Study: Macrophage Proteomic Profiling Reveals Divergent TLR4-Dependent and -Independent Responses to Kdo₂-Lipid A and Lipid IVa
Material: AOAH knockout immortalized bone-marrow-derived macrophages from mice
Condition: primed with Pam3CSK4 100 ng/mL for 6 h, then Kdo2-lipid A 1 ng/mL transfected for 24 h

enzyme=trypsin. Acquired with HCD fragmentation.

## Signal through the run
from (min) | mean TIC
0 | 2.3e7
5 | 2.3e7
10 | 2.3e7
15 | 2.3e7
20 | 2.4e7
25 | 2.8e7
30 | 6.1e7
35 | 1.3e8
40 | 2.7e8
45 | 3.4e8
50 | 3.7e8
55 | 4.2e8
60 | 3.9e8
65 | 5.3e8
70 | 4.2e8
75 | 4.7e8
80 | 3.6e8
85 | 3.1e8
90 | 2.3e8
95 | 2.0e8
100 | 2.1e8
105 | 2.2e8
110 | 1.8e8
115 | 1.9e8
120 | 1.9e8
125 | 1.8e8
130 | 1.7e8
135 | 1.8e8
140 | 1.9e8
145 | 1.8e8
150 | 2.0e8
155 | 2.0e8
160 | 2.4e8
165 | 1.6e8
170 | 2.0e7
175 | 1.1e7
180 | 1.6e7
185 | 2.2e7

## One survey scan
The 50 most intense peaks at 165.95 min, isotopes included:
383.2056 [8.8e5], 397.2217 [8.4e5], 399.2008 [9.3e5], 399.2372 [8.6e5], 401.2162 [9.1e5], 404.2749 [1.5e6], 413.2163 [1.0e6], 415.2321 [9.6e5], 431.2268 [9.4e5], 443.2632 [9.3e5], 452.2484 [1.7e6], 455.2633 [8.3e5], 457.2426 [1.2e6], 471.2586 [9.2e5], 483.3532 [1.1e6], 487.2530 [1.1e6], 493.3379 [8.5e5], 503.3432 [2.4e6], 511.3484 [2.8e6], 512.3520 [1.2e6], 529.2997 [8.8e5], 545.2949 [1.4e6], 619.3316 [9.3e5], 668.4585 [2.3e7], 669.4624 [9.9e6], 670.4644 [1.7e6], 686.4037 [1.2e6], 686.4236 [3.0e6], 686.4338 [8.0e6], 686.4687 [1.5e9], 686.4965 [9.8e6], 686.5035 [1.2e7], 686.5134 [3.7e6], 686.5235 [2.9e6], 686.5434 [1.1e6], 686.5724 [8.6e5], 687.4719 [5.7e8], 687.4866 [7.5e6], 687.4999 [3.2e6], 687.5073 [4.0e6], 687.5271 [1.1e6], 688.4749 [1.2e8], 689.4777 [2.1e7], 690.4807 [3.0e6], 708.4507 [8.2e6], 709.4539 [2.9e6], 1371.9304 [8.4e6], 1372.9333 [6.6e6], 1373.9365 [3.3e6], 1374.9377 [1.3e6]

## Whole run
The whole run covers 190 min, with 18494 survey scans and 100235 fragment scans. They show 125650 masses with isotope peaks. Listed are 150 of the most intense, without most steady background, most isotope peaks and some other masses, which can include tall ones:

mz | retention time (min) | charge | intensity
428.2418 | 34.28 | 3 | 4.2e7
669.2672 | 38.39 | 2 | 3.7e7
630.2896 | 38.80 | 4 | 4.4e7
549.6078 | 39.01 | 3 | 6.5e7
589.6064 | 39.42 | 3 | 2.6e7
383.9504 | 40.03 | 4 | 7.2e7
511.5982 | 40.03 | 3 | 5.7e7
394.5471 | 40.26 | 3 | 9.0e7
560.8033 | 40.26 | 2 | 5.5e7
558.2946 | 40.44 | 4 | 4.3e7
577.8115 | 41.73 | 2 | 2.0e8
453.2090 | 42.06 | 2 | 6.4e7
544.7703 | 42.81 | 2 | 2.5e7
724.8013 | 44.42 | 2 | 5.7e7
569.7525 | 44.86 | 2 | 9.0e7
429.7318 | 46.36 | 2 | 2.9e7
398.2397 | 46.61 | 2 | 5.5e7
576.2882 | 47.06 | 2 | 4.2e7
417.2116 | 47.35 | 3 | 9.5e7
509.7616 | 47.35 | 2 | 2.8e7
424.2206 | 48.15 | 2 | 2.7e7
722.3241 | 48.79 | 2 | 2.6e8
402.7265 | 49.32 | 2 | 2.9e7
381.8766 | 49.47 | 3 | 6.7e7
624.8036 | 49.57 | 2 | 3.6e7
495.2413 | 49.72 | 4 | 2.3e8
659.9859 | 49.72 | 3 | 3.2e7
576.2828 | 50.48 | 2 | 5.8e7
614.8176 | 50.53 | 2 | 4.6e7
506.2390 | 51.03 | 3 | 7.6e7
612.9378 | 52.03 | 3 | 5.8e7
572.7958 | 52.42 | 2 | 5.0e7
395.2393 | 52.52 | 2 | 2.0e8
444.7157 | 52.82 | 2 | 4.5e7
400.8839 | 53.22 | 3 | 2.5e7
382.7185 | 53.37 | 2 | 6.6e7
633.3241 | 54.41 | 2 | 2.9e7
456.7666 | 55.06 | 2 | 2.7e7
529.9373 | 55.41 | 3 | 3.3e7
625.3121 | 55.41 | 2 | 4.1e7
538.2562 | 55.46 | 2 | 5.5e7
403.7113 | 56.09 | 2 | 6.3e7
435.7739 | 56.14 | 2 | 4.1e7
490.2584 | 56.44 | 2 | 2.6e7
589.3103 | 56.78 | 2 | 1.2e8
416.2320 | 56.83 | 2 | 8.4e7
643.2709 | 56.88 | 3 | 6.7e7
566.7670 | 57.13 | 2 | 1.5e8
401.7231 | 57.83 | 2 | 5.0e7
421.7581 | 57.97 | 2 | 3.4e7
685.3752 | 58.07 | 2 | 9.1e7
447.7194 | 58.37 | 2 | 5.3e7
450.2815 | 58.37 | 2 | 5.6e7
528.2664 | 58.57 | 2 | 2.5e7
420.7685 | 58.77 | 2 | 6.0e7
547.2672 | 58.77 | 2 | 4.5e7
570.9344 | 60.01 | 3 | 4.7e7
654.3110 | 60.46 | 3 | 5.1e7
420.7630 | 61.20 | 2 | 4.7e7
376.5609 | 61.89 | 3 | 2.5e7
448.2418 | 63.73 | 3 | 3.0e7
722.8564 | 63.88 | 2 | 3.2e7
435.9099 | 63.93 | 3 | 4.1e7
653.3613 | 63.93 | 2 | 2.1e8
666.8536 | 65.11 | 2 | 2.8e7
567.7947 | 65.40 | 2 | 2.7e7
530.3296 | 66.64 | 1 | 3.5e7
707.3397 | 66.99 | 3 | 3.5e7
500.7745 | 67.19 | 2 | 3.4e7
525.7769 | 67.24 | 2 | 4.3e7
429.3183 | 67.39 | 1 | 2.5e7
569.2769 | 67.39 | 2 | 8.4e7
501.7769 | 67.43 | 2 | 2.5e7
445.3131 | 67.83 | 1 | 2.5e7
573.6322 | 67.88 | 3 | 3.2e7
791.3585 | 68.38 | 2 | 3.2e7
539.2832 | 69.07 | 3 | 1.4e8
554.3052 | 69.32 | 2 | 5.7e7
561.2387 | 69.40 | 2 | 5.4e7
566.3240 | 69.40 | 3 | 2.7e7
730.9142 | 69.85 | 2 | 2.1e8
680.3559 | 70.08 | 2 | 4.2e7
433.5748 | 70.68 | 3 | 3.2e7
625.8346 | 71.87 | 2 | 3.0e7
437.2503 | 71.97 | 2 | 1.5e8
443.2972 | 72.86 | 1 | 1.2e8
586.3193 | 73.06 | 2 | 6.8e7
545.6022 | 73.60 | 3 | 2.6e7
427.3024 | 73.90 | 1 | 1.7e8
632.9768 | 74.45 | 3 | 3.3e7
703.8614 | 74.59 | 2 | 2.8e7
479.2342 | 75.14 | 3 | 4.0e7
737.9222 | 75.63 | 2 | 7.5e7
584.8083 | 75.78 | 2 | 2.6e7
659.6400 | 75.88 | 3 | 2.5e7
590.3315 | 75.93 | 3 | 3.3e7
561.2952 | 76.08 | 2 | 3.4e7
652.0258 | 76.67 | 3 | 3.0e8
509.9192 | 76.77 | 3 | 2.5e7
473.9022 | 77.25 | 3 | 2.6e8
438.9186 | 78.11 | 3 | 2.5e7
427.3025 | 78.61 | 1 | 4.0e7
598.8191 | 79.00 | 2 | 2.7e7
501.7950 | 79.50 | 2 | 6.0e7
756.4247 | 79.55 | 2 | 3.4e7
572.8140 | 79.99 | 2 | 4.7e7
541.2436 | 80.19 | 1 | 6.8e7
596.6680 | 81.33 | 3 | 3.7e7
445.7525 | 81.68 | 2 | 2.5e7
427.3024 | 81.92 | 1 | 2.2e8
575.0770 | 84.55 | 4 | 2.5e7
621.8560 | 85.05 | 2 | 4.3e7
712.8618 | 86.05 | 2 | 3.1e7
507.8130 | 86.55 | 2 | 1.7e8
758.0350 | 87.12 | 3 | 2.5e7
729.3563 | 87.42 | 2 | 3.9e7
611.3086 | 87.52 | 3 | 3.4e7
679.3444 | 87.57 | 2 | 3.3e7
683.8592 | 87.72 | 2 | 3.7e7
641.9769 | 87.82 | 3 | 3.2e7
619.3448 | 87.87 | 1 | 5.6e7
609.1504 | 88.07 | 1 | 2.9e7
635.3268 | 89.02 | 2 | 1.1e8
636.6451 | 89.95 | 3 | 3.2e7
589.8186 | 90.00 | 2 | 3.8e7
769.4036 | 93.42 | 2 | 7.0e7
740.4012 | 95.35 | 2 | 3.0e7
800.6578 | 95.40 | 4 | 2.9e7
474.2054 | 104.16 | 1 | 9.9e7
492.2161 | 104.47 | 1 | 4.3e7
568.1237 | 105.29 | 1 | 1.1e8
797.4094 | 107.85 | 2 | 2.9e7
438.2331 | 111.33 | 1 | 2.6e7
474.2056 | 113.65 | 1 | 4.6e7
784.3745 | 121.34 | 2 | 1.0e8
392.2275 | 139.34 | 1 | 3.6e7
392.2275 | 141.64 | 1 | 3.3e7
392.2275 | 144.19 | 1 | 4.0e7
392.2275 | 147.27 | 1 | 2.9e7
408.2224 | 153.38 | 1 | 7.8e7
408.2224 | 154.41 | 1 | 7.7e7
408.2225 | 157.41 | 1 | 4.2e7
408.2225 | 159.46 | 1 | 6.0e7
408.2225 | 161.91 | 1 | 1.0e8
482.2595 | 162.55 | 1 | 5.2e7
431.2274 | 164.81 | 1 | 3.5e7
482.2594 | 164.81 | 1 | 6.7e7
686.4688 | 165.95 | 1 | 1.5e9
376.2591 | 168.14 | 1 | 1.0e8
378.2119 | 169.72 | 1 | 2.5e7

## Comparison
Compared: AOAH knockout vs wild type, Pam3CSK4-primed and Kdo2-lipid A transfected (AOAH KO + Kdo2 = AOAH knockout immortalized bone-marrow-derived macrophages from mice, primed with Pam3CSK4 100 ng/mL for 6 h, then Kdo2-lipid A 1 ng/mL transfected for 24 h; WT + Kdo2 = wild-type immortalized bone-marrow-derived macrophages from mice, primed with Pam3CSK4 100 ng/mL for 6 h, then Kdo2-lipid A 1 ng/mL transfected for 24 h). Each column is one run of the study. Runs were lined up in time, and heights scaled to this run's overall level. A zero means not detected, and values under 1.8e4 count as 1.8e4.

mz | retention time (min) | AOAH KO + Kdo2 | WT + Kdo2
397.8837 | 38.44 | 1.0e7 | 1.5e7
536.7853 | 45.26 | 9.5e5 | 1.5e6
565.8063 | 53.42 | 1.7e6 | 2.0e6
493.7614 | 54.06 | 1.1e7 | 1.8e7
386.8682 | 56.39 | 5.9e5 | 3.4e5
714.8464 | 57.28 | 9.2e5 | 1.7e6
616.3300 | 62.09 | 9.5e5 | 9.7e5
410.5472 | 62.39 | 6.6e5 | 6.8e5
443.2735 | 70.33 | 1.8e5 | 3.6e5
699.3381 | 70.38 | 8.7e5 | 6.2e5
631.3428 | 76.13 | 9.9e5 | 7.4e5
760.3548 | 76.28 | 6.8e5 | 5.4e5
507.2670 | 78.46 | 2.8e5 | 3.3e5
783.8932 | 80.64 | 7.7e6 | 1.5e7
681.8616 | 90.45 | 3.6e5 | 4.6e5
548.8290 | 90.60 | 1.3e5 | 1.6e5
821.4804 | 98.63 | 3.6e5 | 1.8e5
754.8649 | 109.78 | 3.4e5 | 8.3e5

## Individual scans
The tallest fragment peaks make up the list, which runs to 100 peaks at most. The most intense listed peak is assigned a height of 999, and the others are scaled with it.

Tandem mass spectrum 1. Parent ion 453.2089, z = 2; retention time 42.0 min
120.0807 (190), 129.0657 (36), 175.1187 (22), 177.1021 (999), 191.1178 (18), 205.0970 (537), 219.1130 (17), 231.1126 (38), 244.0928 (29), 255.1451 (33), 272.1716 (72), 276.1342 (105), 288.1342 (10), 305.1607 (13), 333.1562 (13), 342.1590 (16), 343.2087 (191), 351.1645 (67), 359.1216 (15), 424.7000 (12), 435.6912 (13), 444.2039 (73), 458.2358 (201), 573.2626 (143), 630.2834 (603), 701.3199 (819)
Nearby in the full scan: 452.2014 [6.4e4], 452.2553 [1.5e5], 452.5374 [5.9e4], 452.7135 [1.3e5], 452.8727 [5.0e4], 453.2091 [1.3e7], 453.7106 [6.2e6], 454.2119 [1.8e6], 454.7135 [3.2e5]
Plausible peptides:
  GFAGDDAPR (confident)
Marked peaks:
177.10	a2
701.32	y7
630.28	y6
205.10	b2
458.24	y4
343.21	y3
120.08	Imm-F
573.26	y5
276.13	b3
444.20	precursor-H2O++
272.17	y2
351.16	y7++
129.07	AG internal
255.15	y2-NH3
244.09	AGD internal
175.12	y1
191.12	FA-CO internal
219.11	FA internal
342.16	y7-H2O++
359.12	AGDD internal
305.16	a4
333.16	b4
424.70	y8++

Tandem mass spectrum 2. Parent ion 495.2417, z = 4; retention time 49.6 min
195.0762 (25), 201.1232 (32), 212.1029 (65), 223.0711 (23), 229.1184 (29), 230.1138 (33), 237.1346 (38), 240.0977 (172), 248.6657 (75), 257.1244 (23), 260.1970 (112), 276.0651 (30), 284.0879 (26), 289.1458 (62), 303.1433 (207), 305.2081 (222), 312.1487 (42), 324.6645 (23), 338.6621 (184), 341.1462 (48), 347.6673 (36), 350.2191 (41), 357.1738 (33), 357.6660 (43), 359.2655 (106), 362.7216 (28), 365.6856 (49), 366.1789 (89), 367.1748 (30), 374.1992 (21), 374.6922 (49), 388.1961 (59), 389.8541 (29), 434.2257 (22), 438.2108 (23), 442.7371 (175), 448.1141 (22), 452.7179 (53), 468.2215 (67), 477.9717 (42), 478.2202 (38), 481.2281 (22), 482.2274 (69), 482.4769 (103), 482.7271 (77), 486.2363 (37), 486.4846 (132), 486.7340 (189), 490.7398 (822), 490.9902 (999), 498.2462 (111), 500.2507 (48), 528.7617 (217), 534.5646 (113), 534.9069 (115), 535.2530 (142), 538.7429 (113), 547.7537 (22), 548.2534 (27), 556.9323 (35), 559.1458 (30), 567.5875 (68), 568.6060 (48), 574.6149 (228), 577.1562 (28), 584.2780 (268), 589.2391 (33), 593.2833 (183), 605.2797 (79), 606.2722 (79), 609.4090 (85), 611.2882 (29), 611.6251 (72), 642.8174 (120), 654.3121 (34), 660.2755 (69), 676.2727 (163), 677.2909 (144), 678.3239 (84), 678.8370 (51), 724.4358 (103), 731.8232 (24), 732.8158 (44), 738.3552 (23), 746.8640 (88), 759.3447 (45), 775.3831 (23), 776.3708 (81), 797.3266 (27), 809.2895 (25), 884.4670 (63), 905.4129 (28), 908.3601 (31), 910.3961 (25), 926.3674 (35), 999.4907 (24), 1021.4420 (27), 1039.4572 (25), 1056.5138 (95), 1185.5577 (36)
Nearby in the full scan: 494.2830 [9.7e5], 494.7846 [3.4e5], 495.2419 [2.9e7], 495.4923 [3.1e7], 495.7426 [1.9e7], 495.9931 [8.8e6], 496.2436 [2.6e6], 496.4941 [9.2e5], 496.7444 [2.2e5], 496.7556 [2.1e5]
Plausible peptides:
  QQTQHAVEGDC[Carbamidomethyl]DIHVLK (confident)
Marked peaks:
490.99	precursor-NH3++++
490.74	precursor-H2O++++
584.28	y10-H2O++
574.61	y15+++
305.21	y5++
528.76	y9++
303.14	b5-H2O++
338.66	b6-H2O++
593.28	y10++
442.74	y7++
240.10	b2-NH3
676.27	b12-H2O++
642.82	y11++
538.74	b10-H2O++
260.20	y2
498.25	y13+++
359.27	y3
724.44	y6
1056.51	y9
366.18	DIH internal
746.86	y13++
609.41	y5
776.37	b7-NH3
605.28	b5-H2O
248.67	y4++
468.22	b4-H2O
212.10	QT-H2O internal
884.47	y7
388.20	b7-H2O++
452.72	b8-H2O++
500.25	y8++
341.15	b3-NH3
732.82	b13-H2O++
312.15	b5++
350.22	IHV internal
237.13	HV internal
486.24	b4
1185.56	y10
347.67	b6++
230.11	QT internal
201.12	VE-CO internal
276.07	DC[Carbamidomethyl] internal
367.17	TQH internal
229.12	VE internal
611.29	b16+++
905.41	b8-NH3
362.72	y6++
999.49	y8
738.36	y13-NH3++
257.12	b2
775.38	b7-H2O
438.21	TQHA internal
434.23	y7-NH3++
448.11	GDC[Carbamidomethyl]D internal
481.23	b9-H2O++

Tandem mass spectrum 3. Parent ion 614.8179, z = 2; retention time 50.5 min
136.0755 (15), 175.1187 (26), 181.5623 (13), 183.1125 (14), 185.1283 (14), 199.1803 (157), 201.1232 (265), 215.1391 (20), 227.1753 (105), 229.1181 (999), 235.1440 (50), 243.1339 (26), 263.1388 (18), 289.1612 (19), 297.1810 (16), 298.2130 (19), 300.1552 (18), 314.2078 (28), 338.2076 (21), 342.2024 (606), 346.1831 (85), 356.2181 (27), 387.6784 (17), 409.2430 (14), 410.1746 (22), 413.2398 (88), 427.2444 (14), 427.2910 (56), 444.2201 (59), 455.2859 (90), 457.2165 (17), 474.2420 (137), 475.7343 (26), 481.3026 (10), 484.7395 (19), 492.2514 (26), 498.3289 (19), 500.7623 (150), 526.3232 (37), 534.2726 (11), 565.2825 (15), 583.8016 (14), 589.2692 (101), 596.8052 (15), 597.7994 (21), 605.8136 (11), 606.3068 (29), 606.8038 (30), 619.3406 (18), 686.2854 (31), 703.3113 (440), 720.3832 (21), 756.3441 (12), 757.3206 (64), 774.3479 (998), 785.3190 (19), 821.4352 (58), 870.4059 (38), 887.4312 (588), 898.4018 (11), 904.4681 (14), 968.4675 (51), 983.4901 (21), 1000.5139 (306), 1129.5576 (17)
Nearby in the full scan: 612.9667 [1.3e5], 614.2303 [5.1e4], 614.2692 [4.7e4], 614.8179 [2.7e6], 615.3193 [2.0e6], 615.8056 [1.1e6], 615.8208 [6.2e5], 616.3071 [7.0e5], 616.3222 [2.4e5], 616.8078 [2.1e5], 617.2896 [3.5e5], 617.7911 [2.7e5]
Plausible peptides:
  VEIIANDQGNR (confident)
Marked peaks:
229.12	b2
774.35	y7
342.20	b3
887.43	y8
703.31	y6
1000.51	y9
201.12	a2
199.18	II-CO internal
500.76	y9++
474.24	y4
227.18	II internal
589.27	y5
455.29	b4
346.18	y3
757.32	y7-NH3
444.22	y8++
427.29	a4
870.41	y8-NH3
526.32	b5
686.29	y6-NH3
606.80	precursor-NH3++ iso1
606.31	precursor-NH3++
314.21	a3
356.22	EII internal
243.13	EI internal
175.12	y1
492.25	y9-NH3++
338.21	EII-H2O internal
983.49	y9-NH3
215.14	EI-CO internal
298.21	IIA internal
498.33	a5
289.16	y2
1129.56	y10
387.68	y7++
457.22	y4-NH3
565.28	y10++
185.13	IA internal
756.34	y7-H2O
605.81	precursor-H2O++
Probable second peptide in the scan: YVM[Oxidation]TTTTLER, 2+, precursor 615.81. Ions: b2 263.14, b3 410.17, y5 619.34, y6 720.38, y7 821.44, y8 968.47

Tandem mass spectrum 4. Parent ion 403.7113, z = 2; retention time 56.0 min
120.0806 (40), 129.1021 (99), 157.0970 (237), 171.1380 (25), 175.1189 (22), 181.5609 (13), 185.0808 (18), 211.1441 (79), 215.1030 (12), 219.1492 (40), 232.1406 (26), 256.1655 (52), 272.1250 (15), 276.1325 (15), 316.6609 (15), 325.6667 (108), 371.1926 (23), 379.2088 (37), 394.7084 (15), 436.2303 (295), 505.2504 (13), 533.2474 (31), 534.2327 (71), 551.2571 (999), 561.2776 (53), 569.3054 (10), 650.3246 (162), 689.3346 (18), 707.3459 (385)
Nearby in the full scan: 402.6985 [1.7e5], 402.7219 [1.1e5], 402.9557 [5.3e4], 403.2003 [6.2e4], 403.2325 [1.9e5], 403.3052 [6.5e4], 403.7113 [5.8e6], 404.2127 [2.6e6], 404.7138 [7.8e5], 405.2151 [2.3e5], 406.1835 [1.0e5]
Plausible peptides:
  VGVN[Deamidated]GFGR (confident)
Marked peaks:
551.26	y5
707.35	y7
436.23	y4
157.10	b2
650.32	y6
325.67	y6++
129.10	a2
534.23	y5-NH3
256.17	b3
120.08	Imm-F
379.21	y3
232.14	y2
371.19	b4
175.12	y1
276.13	y5++
394.71	precursor-H2O++
272.13	GVN[Deamidated] internal
215.10	VN[Deamidated] internal

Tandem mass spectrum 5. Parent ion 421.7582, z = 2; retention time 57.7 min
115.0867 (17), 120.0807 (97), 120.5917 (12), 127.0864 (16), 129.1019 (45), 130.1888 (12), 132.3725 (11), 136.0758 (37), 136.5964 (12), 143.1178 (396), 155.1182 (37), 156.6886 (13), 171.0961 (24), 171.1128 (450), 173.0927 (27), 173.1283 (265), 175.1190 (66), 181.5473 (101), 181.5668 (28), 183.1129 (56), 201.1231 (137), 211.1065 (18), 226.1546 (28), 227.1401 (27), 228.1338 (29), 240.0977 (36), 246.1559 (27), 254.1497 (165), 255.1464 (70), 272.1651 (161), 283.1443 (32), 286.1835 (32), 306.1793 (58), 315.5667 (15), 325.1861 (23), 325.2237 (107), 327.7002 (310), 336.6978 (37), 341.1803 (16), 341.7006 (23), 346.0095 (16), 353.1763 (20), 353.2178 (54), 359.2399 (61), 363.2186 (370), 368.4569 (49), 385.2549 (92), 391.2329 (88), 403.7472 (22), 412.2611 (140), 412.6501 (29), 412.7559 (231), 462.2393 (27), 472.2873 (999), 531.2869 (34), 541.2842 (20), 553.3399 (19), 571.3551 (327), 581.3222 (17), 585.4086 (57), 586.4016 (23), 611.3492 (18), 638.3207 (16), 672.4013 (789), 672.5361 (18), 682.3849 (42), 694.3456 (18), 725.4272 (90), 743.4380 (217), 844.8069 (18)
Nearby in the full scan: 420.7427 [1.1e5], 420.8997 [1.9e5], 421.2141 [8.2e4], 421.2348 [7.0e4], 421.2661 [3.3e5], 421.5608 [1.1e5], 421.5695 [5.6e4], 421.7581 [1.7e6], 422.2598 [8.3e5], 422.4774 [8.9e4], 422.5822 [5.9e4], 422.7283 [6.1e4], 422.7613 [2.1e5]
Plausible peptides:
  VATVSLPR (confident)
Marked peaks:
472.29	y4
672.40	y6
171.11	b2
143.12	a2
363.22	y7-H2O++
571.36	b6
327.70	y6-H2O++
173.13	TV-CO internal
412.76	precursor-H2O++
743.44	y7
254.15	b3-H2O
272.17	b3
201.12	TV internal
385.25	y3
725.43	y7-H2O
255.15	y2-NH3
175.12	y1
183.11	TV-H2O internal
353.22	b4-H2O
286.18	y5++
228.13	y4-NH3++
173.09	AT internal
553.34	b6-H2O

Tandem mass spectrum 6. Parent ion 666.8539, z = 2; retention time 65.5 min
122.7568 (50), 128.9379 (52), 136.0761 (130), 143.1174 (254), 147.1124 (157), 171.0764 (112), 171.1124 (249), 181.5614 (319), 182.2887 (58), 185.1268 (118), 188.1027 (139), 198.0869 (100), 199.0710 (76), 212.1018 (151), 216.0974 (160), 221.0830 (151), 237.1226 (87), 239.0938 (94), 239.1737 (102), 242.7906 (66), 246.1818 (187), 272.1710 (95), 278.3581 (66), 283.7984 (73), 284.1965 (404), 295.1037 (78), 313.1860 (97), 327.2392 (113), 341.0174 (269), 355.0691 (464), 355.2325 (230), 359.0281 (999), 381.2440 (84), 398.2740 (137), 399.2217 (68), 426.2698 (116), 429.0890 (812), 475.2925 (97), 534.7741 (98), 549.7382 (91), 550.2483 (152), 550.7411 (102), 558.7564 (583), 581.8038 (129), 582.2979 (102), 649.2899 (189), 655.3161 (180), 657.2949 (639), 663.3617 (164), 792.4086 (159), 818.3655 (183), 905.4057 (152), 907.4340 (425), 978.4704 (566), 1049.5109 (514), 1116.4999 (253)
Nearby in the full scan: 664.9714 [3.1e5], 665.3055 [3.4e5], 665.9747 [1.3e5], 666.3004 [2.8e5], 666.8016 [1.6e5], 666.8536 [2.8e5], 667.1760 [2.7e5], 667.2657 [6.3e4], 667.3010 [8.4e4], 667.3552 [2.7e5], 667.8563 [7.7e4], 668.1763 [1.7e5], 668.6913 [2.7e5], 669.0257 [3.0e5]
Plausible peptides:
  GILAADESTGSIAK (confident)
Marked peaks:
978.47	y10
1049.51	y11
907.43	y9
284.20	b3
143.12	a2
171.11	b2
355.23	b4
663.36	y7
792.41	y8
147.11	y1
398.27	a5
581.80	y12++
426.27	b5
327.24	a4

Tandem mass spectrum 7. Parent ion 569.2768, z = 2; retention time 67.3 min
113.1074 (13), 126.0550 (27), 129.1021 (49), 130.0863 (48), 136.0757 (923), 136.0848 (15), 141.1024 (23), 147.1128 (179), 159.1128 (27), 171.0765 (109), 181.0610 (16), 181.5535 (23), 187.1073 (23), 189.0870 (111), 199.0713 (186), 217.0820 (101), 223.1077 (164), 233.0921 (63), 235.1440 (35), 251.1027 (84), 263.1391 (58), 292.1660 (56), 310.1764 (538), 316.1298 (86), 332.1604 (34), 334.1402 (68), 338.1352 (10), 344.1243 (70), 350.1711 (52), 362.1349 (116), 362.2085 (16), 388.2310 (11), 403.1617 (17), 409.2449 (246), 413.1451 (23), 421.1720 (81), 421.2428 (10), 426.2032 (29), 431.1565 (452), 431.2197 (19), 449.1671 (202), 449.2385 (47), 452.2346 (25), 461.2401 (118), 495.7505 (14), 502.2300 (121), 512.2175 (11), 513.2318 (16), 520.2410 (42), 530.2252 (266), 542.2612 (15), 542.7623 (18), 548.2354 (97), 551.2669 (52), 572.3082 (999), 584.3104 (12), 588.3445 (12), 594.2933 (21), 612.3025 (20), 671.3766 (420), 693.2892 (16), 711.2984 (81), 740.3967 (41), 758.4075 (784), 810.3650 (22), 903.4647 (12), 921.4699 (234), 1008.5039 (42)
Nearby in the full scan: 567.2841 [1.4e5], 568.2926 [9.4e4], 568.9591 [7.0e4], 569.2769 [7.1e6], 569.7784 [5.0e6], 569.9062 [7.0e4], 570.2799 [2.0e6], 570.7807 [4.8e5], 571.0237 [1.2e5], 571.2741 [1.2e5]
Plausible peptides:
  ESYSVYVYK (confident)
Marked peaks:
572.31	y4
136.08	Imm-Y
758.41	y6
310.18	y2
671.38	y5
409.24	y3
921.47	y7
449.17	b4-H2O
199.07	b2-H2O
147.11	y1
223.11	SY-CO internal
461.24	y7++
362.13	b3-H2O
189.09	a2
217.08	b2
548.24	b5-H2O
251.10	SY internal
711.30	b6-H2O
233.09	SY-H2O internal
263.14	VY internal
292.17	y2-H2O
350.17	YSV internal
129.10	y1-H2O
130.09	y1-NH3
449.24	SVYV internal
1008.50	y8
740.40	y6-H2O
235.14	VY-CO internal
332.16	YSV-H2O internal
426.20	YVY internal
159.11	SV-CO internal
452.23	y7-H2O++
187.11	SV internal
810.37	b7-H2O
513.23	YSVY internal
362.21	VYV internal
495.75	y8-H2O++
903.46	y7-H2O
338.14	SYS internal

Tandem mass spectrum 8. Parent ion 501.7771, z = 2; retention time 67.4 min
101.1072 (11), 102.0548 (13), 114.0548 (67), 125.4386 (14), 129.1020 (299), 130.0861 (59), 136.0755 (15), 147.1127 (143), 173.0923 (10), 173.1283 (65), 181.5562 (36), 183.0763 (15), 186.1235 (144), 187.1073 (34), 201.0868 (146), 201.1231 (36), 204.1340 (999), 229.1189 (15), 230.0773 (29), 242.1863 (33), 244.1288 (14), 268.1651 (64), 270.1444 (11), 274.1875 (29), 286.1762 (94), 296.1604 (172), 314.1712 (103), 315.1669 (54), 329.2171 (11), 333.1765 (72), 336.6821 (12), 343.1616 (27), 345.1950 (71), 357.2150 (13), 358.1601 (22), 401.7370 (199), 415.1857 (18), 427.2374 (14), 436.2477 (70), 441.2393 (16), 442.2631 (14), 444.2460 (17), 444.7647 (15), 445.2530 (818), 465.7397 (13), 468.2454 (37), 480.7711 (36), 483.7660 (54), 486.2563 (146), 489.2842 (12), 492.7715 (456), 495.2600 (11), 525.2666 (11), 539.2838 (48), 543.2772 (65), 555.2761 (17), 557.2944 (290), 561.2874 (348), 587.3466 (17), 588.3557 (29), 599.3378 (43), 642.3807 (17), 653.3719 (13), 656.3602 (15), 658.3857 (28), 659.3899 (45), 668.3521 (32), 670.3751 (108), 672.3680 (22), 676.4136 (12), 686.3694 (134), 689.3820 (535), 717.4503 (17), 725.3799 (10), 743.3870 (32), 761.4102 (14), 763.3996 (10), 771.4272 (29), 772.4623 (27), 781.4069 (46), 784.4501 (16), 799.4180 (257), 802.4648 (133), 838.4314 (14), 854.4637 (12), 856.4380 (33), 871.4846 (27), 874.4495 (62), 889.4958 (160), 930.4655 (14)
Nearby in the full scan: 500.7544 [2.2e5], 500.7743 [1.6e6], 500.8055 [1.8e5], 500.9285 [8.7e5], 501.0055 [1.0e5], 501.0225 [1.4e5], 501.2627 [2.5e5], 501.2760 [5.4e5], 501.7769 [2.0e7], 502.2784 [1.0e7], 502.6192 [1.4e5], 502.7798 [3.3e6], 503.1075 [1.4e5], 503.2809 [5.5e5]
Plausible peptides:
  [Acetyl]-ASLKDLEGK (confident)
Marked peaks:
204.13	y2
445.25	y8++
689.38	y6
492.77	precursor-H2O++
561.29	y5
129.10	y1-H2O
557.29	b5
799.42	b7
401.74	y7++
296.16	b3-H2O
889.50	y8
201.09	b2
486.26	KDLE internal
186.12	y2-H2O
147.11	y1
802.46	y7
670.38	b6
314.17	b3
286.18	a3
333.18	y3
345.20	y6++
436.25	y8-H2O++
114.05	b1
173.13	SL-CO internal
543.28	y5-H2O
130.09	y1-NH3
315.17	y3-H2O
539.28	b5-H2O
781.41	b7-H2O
201.12	SL internal
187.11	y2-NH3
856.44	b8
242.19	LK internal
771.43	a7
871.48	y8-H2O
358.16	DLE internal
642.38	a6
444.25	SLKD internal
784.45	y7-H2O
183.08	b2-H2O
229.12	DL internal
838.43	b8-H2O
442.26	b4
244.13	KD internal
357.22	LKD internal
102.05	Imm-E
336.68	y6-NH3++
329.22	SLK internal
270.14	b5-H2O++
101.11	Imm-K
173.09	a2

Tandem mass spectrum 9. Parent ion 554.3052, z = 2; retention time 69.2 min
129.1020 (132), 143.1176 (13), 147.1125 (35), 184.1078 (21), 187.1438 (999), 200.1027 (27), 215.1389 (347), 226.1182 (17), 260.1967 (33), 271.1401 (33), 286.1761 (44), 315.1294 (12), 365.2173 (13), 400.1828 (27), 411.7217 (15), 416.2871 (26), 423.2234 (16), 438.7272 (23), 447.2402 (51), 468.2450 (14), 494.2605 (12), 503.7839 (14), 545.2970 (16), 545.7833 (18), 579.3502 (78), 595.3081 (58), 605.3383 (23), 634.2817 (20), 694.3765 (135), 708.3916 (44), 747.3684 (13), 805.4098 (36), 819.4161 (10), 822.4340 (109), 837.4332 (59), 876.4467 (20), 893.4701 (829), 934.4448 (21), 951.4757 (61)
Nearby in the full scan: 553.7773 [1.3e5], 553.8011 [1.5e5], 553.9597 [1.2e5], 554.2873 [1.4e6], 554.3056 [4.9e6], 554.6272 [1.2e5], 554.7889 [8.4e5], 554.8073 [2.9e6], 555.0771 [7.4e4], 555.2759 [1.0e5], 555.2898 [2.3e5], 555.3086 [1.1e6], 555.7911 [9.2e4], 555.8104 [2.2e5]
Plausible peptides:
  TIAQDYGVLK (confident)
Marked peaks:
187.14	a2
893.47	y8
215.14	b2
694.38	y6
129.10	y1-H2O
822.43	y7
579.35	y5
447.24	y8++
286.18	b3
805.41	y7-NH3
147.11	y1
260.20	y2
200.10	AQ internal
416.29	y4
438.73	y8-NH3++
876.45	y8-NH3
545.30	precursor-H2O++
411.72	y7++
503.78	y9++
315.13	AQD internal

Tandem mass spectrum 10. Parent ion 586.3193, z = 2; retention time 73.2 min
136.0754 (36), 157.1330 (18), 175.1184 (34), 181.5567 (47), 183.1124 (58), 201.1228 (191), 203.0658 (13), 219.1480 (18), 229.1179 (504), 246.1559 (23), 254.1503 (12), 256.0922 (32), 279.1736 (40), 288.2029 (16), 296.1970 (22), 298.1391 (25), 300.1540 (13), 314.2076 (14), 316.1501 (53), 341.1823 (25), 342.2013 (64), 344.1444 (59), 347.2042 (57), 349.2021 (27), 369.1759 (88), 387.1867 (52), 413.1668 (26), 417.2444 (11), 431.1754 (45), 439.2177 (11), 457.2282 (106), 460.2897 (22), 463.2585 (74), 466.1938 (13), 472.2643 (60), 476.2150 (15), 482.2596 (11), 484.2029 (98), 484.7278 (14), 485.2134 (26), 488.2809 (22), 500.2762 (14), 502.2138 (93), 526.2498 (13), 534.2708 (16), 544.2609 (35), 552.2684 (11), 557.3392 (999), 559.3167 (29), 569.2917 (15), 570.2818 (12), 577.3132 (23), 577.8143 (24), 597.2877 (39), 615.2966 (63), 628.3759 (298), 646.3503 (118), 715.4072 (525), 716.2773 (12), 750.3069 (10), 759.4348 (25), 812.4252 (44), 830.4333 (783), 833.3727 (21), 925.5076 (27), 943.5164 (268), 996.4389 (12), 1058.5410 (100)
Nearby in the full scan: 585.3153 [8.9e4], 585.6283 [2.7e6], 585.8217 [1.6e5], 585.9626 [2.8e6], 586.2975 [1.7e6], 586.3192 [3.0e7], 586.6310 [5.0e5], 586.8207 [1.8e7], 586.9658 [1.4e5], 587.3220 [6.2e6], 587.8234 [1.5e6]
Plausible peptides:
  LDIDSAPITAR (confident)
Marked peaks:
557.34	y5
830.43	y8
715.41	y7
229.12	b2
628.38	y6
943.52	y9
201.12	a2
457.23	b4
1058.54	y10
463.26	y9-H2O++
342.20	b3
615.30	b6
472.26	y9++
344.14	DID internal
347.20	y3
316.15	IDS internal
387.19	IDSA internal
431.18	DIDS internal
812.43	y8-H2O
279.17	y5++
597.29	b6-H2O
544.26	b5
175.12	y1
925.51	y9-H2O
349.20	y7-H2O++
298.14	IDS-H2O internal
577.81	precursor-H2O++ iso1
246.16	y2
577.31	precursor-H2O++
460.29	y4
314.21	a3
526.25	b5-H2O
203.07	DS internal
439.22	b4-H2O
Probable second peptide in the scan: VFDKDGNGYISAAELR, 3+, precursor 585.63. Ions: y2 288.20, y3 417.24, y4 488.28, y5 559.32, y6 646.35, y7 759.43, b8 833.37, b9 996.44

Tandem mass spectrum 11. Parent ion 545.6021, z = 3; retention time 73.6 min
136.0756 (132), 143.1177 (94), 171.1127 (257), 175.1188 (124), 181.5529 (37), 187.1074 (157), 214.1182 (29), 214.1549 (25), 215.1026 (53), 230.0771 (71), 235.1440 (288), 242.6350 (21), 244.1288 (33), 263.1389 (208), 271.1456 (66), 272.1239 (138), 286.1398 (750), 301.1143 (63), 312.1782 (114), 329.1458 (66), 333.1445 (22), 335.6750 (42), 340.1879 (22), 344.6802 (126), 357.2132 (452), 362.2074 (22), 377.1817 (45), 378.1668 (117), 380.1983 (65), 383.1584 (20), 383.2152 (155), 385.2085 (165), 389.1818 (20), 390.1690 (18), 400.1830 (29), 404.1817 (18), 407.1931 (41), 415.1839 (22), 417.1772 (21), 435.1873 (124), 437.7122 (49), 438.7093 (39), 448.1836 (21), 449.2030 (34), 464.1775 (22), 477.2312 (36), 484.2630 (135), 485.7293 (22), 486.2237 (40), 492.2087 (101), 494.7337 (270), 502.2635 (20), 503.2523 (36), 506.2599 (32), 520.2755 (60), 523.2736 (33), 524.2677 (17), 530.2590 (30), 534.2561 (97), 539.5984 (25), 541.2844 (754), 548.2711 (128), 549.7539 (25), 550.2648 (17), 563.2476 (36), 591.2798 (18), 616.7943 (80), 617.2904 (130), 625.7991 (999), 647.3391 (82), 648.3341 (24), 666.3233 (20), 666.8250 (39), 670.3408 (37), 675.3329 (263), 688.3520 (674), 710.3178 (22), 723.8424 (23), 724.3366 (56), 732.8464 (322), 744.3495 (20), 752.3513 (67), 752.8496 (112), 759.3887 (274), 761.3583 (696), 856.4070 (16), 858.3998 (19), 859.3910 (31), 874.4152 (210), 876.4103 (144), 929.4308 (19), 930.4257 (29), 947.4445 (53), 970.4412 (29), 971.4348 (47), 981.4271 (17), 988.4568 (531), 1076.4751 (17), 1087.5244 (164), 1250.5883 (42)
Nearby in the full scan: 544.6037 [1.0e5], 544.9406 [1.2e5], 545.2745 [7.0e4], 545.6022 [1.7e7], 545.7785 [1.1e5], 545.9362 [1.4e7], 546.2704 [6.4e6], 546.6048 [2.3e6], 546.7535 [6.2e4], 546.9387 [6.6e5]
Plausible peptides:
  LGDVYVNDAFGTAHR (confident)
Marked peaks:
625.80	y11++
541.28	y5
286.14	b3
761.36	y14++
688.35	y6
988.46	y9
357.21	a4
732.85	y13++
235.14	VY-CO internal
759.39	y7
494.73	y9++
675.33	y12++
171.11	b2
874.42	y8
263.14	VY internal
385.21	b4
1087.52	y10
187.11	DV-CO internal
383.22	y3
876.41	b8
272.12	GDV internal
484.26	y4
136.08	Imm-Y
617.29	y11-NH3++
548.27	b5
344.68	y6++
175.12	y1
435.19	GDVY internal
378.17	DVY internal
312.18	y2
752.85	y14-NH3++
492.21	YVND internal
143.12	a2
647.34	b6
616.79	y11-H2O++
230.08	ND internal
752.35	y14-H2O++
271.15	y5++
329.15	VND internal
380.20	y7++
301.11	NDA internal
520.28	a5
724.34	y13-NH3++
215.10	DV internal
947.44	b9
437.71	y8++
971.43	y9-NH3
377.18	YVN internal
1250.59	y11
335.68	y6-H2O++
486.22	y9-NH3++
666.83	y12-NH3++
670.34	y6-H2O
477.23	DVYV internal
523.27	y5-H2O
859.39	b8-NH3
530.26	b5-H2O
214.12	VN internal
400.18	VNDA internal
930.43	b9-NH3
970.44	y9-H2O
539.60	precursor-H2O+++
723.84	y13-H2O++
485.73	y9-H2O++
362.21	VYV internal
242.64	y4++
448.18	NDAF internal
744.35	b7-NH3
666.32	y12-H2O++
929.43	b9-H2O
858.40	b8-H2O
856.41	y8-H2O

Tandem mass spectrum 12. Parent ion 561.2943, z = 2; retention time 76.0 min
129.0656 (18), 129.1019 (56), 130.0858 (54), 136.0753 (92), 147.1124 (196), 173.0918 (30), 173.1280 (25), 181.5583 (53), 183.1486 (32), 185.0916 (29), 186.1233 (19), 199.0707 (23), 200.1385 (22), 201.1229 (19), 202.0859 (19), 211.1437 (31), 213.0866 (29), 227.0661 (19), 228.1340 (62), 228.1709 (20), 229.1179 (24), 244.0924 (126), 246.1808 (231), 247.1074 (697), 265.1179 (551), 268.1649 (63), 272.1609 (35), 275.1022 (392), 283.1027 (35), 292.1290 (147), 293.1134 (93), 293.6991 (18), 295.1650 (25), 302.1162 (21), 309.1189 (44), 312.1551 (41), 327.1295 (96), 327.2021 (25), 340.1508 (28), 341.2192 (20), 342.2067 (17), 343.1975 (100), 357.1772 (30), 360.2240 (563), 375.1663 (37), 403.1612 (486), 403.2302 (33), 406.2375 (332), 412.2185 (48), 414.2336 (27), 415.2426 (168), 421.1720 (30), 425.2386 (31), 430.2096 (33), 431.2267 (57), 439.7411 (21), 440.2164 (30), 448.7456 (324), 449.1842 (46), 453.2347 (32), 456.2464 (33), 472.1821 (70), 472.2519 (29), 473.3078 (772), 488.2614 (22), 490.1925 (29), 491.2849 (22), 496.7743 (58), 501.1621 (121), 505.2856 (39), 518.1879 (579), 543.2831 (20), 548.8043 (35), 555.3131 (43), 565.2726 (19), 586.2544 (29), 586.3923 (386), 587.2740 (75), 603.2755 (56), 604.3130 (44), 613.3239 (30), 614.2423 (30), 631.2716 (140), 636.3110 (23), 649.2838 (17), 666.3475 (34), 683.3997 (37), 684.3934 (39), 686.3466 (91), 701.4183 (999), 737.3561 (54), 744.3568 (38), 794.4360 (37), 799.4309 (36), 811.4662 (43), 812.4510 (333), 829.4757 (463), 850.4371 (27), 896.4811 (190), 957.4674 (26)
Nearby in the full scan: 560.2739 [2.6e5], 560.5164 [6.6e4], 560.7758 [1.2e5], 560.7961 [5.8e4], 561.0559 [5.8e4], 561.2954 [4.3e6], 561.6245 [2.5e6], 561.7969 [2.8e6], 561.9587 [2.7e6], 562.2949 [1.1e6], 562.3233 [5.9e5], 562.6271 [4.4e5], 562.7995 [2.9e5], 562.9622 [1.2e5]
Plausible peptides:
  EYQDLLNVK (confident)
Marked peaks:
701.42	y6
473.31	y4
518.19	b4-H2O
360.22	y3
265.12	a2
403.16	b3-H2O
829.48	y7
275.10	b2-H2O
586.39	y5
812.45	y7-NH3
406.24	y7-H2O++
246.18	y2
147.11	y1
415.24	y7++
292.13	YQ internal
631.27	b5-H2O
244.09	QD internal
343.20	y3-NH3
293.11	b2
136.08	Imm-Y
228.13	LN internal
496.77	y8++
129.10	y1-H2O
130.09	y1-NH3
811.47	y7-H2O
684.39	y6-NH3
744.36	b6-H2O
456.25	DLLN internal
357.18	QDL internal
421.17	b3
957.47	b8-H2O
327.20	LNV internal
229.12	DL internal
200.14	LN-CO internal
488.26	y8-NH3++
228.17	y2-H2O
341.22	LLN internal
201.12	DL-CO internal
293.70	y5++
649.28	b5
342.21	y6-H2O++
Probable second peptide in the scan: ETNLESLPLVDTHSK, 3+, precursor 561.62. Ions: y4 472.25, y5 587.27, y6 686.35, y7 799.43, y8 896.48

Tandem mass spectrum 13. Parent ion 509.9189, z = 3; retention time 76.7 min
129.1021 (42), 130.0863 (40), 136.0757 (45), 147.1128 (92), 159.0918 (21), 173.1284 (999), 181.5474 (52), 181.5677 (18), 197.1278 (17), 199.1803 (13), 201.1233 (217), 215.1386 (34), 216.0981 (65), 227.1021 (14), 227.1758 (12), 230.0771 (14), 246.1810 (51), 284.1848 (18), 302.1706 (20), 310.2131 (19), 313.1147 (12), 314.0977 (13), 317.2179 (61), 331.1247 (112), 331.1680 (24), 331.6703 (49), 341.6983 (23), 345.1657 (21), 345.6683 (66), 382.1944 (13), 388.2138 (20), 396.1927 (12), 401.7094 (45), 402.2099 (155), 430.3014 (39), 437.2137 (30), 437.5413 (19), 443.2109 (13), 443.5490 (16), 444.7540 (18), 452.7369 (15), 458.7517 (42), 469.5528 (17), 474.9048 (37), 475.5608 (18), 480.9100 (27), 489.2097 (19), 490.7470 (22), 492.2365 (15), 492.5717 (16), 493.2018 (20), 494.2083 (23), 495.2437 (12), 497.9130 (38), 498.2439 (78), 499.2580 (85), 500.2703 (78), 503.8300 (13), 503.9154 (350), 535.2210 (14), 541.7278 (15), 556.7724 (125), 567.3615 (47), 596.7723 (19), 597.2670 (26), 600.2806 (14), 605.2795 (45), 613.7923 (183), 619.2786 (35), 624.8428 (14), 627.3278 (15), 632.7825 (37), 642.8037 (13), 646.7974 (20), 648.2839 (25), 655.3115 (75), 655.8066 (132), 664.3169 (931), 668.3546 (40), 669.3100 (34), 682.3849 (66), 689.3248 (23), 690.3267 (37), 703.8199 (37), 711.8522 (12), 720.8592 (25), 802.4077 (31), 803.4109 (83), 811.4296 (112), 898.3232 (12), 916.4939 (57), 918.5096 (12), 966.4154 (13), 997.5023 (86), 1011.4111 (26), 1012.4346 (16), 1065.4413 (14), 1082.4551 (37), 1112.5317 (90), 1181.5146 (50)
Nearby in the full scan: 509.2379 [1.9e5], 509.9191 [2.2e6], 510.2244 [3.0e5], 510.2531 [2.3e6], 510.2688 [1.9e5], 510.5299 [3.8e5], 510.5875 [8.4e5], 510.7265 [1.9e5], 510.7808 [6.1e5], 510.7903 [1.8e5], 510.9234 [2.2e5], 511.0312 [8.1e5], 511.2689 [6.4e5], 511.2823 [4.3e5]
Plausible peptides:
  SLTNDWEDHLAVK (confident)
Marked peaks:
173.13	a2
664.32	y11++
503.92	precursor-H2O+++
201.12	b2
613.79	y10++
655.81	y11-NH3++
556.77	y9++
811.43	y7
331.12	TND internal
147.11	y1
1112.53	y9
997.50	y8
499.26	y8++
655.31	y11-H2O++
682.38	y6
216.10	TN internal
317.22	y3
246.18	y2
567.36	y5
605.28	y10-NH3++
129.10	y1-H2O
130.09	y1-NH3
430.30	y4
632.78	b11-H2O++
215.14	LT internal
437.21	DHLA internal
480.91	y12+++
597.27	b10-H2O++
720.86	y12++
341.70	y6++
490.75	y8-NH3++
159.09	Imm-W
302.17	b3
284.18	y5++
197.13	LT-H2O internal
443.55	y11+++ iso1
230.08	ND internal
443.21	y11+++
711.85	y12-H2O++
313.11	TND-H2O internal

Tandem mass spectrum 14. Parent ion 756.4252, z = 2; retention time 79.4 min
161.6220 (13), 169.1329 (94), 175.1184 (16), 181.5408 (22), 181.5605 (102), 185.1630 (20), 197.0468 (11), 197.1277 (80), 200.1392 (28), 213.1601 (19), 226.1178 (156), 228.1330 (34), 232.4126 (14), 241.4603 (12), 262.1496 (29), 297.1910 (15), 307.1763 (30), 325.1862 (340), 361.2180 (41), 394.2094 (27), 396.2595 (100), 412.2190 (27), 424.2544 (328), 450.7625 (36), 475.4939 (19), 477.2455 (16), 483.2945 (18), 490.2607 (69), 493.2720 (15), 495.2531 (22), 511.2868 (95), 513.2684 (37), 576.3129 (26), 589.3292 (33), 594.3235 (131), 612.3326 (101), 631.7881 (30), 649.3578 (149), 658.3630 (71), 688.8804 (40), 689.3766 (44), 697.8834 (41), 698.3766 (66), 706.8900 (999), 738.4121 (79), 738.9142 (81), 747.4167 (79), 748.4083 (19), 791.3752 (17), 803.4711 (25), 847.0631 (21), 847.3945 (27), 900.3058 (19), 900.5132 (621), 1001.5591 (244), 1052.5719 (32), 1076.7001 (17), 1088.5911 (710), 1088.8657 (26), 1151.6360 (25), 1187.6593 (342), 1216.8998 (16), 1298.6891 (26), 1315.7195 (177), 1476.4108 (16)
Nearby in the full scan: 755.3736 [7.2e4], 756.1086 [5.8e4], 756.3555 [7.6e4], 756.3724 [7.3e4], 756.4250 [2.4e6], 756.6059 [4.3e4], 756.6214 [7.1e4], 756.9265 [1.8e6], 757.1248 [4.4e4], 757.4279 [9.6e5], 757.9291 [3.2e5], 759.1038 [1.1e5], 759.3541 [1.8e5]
Plausible peptides:
  VPQVSTPTLVEVSR (confident)
Marked peaks:
706.89	y13++
1088.59	y10
900.51	y8
1187.66	y11
325.19	b3
424.25	b4
1001.56	y9
1315.72	y12
226.12	PQ internal
649.36	y12-H2O++
612.33	b6
396.26	a4
511.29	b5
169.13	a2
197.13	b2
747.42	precursor-H2O++
658.36	y12++
490.26	y4
698.38	y13-NH3++
697.88	y13-H2O++
361.22	y3
513.27	PQVST internal
450.76	y8++
228.13	QV internal
589.33	y5
307.18	b3-H2O
262.15	y2
200.14	QV-CO internal
412.22	PQVS internal
1298.69	y12-NH3
1151.64	b11
185.16	LV-CO internal
213.16	LV internal
483.29	a5
175.12	y1
493.27	b5-H2O
297.19	a3

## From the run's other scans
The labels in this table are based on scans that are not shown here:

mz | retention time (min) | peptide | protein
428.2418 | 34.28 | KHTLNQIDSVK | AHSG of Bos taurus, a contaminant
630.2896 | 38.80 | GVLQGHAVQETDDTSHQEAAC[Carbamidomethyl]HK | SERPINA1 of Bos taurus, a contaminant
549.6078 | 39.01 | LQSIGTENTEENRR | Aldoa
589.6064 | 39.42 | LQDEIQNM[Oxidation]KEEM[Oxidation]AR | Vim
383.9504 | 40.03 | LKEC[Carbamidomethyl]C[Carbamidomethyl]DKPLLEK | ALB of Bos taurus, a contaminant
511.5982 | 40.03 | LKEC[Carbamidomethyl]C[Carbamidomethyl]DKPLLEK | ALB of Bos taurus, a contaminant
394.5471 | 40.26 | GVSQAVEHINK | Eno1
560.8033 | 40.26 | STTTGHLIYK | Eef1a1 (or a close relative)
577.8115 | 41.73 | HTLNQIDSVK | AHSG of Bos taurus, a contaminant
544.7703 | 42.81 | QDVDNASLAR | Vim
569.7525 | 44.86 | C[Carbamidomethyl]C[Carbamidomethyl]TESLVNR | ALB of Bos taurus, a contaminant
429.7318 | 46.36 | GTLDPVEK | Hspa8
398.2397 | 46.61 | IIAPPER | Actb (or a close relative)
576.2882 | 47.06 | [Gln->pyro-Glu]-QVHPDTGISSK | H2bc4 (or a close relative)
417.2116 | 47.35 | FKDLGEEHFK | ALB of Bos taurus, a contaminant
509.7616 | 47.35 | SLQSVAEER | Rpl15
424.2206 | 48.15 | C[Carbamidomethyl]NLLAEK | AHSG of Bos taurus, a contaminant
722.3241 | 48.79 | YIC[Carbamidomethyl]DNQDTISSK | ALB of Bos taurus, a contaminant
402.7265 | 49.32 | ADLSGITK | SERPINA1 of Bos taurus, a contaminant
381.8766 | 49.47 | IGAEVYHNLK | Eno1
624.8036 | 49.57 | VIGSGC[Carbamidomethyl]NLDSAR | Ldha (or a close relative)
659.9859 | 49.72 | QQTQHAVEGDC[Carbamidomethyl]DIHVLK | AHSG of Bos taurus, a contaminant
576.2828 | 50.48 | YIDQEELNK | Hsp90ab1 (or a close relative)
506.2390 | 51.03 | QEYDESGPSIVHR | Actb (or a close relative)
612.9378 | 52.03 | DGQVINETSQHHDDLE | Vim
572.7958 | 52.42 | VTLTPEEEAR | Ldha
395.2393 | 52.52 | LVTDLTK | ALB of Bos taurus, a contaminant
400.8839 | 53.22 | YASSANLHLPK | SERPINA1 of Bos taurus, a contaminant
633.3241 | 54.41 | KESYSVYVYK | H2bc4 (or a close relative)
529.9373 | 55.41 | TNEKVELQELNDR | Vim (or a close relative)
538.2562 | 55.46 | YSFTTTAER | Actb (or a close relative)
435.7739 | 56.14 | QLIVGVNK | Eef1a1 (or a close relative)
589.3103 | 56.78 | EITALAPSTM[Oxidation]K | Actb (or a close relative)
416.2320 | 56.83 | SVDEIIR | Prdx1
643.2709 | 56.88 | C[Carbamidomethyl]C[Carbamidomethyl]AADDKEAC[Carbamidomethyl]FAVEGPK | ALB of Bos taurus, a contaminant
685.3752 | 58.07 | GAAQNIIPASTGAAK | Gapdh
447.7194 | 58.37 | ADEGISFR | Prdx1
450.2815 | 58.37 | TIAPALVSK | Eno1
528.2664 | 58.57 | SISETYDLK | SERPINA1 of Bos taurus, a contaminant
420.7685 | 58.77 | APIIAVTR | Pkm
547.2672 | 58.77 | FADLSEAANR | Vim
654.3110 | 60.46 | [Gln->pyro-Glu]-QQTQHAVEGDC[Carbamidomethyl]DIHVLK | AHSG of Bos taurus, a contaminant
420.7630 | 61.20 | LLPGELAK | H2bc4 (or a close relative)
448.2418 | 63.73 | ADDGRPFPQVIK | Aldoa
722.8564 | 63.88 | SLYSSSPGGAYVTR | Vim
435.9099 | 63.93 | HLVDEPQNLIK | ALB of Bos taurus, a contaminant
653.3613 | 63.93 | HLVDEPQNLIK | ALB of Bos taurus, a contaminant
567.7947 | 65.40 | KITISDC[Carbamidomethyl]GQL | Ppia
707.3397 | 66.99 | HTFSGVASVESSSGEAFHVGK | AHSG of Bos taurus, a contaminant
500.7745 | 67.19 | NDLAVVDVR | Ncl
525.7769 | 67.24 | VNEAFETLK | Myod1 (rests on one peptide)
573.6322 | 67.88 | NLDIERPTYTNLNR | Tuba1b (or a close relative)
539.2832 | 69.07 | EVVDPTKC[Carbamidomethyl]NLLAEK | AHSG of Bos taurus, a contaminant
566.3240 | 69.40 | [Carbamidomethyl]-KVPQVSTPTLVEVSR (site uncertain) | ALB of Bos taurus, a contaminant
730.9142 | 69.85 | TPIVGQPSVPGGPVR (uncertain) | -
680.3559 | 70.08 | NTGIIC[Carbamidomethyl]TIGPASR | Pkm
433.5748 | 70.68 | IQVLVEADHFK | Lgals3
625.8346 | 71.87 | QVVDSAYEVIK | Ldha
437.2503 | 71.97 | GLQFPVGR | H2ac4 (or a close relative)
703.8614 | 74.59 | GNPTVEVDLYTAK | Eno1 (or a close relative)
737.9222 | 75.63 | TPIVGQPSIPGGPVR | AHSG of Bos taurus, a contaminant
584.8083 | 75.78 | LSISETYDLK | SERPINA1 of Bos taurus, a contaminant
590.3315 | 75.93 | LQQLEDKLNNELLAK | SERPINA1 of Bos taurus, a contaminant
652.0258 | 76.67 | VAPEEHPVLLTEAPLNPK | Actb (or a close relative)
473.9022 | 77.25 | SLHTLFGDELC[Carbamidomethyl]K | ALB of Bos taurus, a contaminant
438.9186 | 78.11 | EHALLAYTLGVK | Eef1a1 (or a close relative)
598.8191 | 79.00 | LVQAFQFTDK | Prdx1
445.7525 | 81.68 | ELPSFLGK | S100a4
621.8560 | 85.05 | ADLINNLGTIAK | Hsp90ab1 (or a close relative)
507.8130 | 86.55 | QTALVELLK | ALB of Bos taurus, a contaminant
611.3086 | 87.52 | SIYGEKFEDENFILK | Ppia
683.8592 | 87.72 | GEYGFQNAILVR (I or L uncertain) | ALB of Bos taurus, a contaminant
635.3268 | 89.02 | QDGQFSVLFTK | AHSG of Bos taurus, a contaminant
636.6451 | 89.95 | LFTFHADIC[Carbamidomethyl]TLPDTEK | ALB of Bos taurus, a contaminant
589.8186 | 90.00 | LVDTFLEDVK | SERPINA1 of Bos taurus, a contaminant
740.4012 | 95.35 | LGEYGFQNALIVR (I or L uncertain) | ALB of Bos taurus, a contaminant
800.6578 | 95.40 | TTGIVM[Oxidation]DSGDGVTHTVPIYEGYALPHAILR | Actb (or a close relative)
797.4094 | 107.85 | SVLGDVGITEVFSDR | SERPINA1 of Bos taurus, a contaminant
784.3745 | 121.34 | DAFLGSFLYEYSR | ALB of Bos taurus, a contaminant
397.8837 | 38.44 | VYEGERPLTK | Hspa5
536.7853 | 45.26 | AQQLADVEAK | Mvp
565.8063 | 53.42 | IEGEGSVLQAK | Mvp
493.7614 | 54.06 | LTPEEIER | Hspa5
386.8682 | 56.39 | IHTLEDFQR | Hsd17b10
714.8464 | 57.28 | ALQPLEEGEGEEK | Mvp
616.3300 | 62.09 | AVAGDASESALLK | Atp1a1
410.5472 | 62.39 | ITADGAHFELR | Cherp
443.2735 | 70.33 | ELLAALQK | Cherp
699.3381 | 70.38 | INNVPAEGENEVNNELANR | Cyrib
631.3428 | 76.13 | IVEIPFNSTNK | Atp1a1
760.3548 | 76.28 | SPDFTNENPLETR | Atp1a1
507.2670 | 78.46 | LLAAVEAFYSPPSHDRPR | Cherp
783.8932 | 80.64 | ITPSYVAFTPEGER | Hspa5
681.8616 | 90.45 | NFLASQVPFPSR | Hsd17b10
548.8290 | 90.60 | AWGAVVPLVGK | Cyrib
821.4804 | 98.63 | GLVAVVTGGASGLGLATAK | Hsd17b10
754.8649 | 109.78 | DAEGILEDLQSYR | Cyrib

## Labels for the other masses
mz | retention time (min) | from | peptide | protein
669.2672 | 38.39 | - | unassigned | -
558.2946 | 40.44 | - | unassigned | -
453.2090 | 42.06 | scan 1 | GFAGDDAPR | Actb (or a close relative)
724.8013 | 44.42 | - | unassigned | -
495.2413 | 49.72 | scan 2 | QQTQHAVEGDC[Carbamidomethyl]DIHVLK | AHSG of Bos taurus, a contaminant
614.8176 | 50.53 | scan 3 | VEIIANDQGNR | Hspa8 (or a close relative)
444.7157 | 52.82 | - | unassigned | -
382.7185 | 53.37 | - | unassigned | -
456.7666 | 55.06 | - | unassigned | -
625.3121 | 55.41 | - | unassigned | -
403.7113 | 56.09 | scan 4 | VGVN[Deamidated]GFGR | Gapdh
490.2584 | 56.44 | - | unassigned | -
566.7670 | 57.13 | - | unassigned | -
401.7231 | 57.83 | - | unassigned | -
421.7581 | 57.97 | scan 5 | VATVSLPR | Trypsin (P00761) of Sus scrofa, a contaminant
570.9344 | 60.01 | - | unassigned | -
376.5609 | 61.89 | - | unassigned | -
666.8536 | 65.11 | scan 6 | GILAADESTGSIAK | Aldoa
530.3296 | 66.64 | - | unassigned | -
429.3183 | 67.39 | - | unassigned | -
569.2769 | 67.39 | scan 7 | ESYSVYVYK | H2bc4 (or a close relative)
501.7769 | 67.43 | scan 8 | [Acetyl]-ASLKDLEGK | Fabp5
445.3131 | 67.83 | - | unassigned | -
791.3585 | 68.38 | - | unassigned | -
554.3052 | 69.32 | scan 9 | TIAQDYGVLK | Prdx1
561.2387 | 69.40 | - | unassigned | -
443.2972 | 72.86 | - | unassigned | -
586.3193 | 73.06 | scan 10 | LDIDSAPITAR | Pkm
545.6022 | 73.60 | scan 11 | LGDVYVNDAFGTAHR | Pgk1 (or a close relative)
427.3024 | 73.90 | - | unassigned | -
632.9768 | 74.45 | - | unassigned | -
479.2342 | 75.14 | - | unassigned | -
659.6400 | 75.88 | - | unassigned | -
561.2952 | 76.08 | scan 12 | EYQDLLNVK | Vim (or a close relative)
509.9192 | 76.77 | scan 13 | SLTNDWEDHLAVK | Hsp90ab1
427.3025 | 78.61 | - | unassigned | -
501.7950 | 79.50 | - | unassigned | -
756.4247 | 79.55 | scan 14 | VPQVSTPTLVEVSR | ALB of Bos taurus, a contaminant
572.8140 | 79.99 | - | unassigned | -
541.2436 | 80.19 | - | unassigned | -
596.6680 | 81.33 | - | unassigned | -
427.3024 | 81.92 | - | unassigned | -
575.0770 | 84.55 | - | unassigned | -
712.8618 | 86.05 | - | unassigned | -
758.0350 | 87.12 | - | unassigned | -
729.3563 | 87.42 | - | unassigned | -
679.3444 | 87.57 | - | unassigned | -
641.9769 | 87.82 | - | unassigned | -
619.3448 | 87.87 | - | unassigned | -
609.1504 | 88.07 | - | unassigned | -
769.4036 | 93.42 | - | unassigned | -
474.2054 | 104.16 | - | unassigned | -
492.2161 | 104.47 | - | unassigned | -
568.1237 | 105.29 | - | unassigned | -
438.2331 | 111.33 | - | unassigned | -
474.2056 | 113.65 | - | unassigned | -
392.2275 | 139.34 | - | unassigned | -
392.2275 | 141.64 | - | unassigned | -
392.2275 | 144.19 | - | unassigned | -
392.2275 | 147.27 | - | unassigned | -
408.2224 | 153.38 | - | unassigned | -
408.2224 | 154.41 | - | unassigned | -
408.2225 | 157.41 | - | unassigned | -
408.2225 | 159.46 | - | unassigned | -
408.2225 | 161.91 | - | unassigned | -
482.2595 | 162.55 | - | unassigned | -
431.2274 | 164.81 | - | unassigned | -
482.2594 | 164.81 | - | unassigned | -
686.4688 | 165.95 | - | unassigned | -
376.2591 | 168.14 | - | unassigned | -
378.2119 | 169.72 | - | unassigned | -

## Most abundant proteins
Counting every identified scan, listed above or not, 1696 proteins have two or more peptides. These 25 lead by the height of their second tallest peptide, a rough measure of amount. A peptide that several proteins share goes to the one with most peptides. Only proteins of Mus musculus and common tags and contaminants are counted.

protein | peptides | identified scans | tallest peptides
Albumin (ALB, P02769, Bos taurus), a common contaminant | 145 | 281 | 3.1e8 3.0e8 2.7e8
Alpha-2-HS-glycoprotein (AHSG, P12763, Bos taurus), a common contaminant | 42 | 99 | 2.3e8 2.0e8 1.4e8
Actin, cytoplasmic 1 (Actb, P60710) | 96 | 146 | 3.0e8 1.5e8 1.2e8
Histone H2B type 1-C/E/G (H2bc4, Q6ZWY9) (or a close relative) | 15 | 18 | 1.1e8 8.4e7 4.7e7
Alpha-enolase (Eno1, P17182) | 71 | 102 | 9.0e7 6.7e7 5.6e7
Elongation factor 1-alpha 1 (Eef1a1, P10126) | 43 | 64 | 9.2e7 6.5e7 5.5e7
Glyceraldehyde-3-phosphate dehydrogenase (Gapdh, P16858) | 68 | 88 | 9.1e7 6.3e7 3.6e7
Pyruvate kinase PKM (Pkm, P52480) | 72 | 108 | 6.8e7 6.1e7 6.0e7
Peroxiredoxin-1 (Prdx1, P35700) | 46 | 72 | 8.4e7 5.9e7 5.7e7
Heat shock protein HSP 90-beta (Hsp90ab1, P11499) | 60 | 96 | 5.8e7 5.3e7 4.3e7
Heat shock cognate 71 kDa protein (Hspa8, P63017) | 62 | 100 | 6.4e7 4.6e7 3.9e7
Vimentin (Vim, P20152) | 67 | 116 | 5.8e7 4.5e7 3.4e7
Alpha-1-antiproteinase (SERPINA1, P34955, Bos taurus), a common contaminant | 35 | 47 | 4.4e7 3.8e7 3.3e7
L-lactate dehydrogenase A chain (Ldha, P06151) | 25 | 36 | 5.0e7 3.6e7 3.0e7
Tubulin alpha-1B chain (Tuba1b, P05213) (or a close relative) | 36 | 51 | 3.6e7 3.2e7 2.1e7
Fructose-bisphosphate aldolase A (Aldoa, P05064) | 42 | 56 | 6.5e7 3.0e7 2.8e7
Peptidyl-prolyl cis-trans isomerase A (Ppia, P17742) | 28 | 36 | 3.4e7 2.7e7 2.7e7
Phosphoglycerate kinase 1 (Pgk1, P09411) | 35 | 56 | 2.6e7 2.4e7 2.1e7
Galectin-3 (Lgals3, P16110) | 19 | 38 | 3.2e7 2.4e7 1.7e7
Histone H2A type 1-B (H2ac4, C0HKE1) (or a close relative) | 12 | 14 | 1.5e8 2.3e7 1.9e7
Nucleolin (Ncl, P09405) | 40 | 56 | 3.4e7 2.1e7 1.5e7
Large ribosomal subunit protein P2 (Rplp2, P99027) | 12 | 19 | 2.4e7 2.1e7 5.2e6
Fatty acid-binding protein 5 (Fabp5, Q05816) | 21 | 28 | 2.5e7 1.8e7 1.3e7
Nucleoside diphosphate kinase B (Nme2, Q01768) | 17 | 24 | 2.0e7 1.8e7 1.7e7
Heat shock protein HSP 90-alpha (Hsp90aa1, P07901) | 25 | 38 | 1.7e7 1.7e7 1.2e7

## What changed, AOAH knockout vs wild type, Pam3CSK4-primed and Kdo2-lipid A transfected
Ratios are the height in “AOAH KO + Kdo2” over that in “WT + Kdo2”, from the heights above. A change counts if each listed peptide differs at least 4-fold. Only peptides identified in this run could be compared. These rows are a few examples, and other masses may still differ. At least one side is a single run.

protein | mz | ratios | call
3-hydroxyacyl-CoA dehydrogenase type-2 (Hsd17b10, A2AFQ2) | 386.8682, 821.4804, 681.8616 | 1.7, 2, 0.78 | no clear difference
Sodium/potassium-transporting ATPase subunit alpha-1 (Atp1a1, Q8VDN2) | 631.3428, 616.3300, 760.3548 | 1.3, 0.98, 1.3 | no clear difference
Calcium homeostasis endoplasmic reticulum protein (Cherp, Q8CGZ0) | 410.5472, 507.2670, 443.2735 | 0.97, 0.85, 0.5 | no clear difference
CYFIP-related Rac1 interactor B (Cyrib, Q921M7) | 699.3381, 754.8649, 548.8290 | 1.4, 0.41, 0.81 | no clear difference
Major vault protein (Mvp, Q9EQK5) | 565.8063, 536.7853, 714.8464 | 0.85, 0.63, 0.54 | no clear difference
Endoplasmic reticulum chaperone BiP (Hspa5, P20029) | 493.7614, 397.8837, 783.8932 | 0.61, 0.667, 0.51 | no clear difference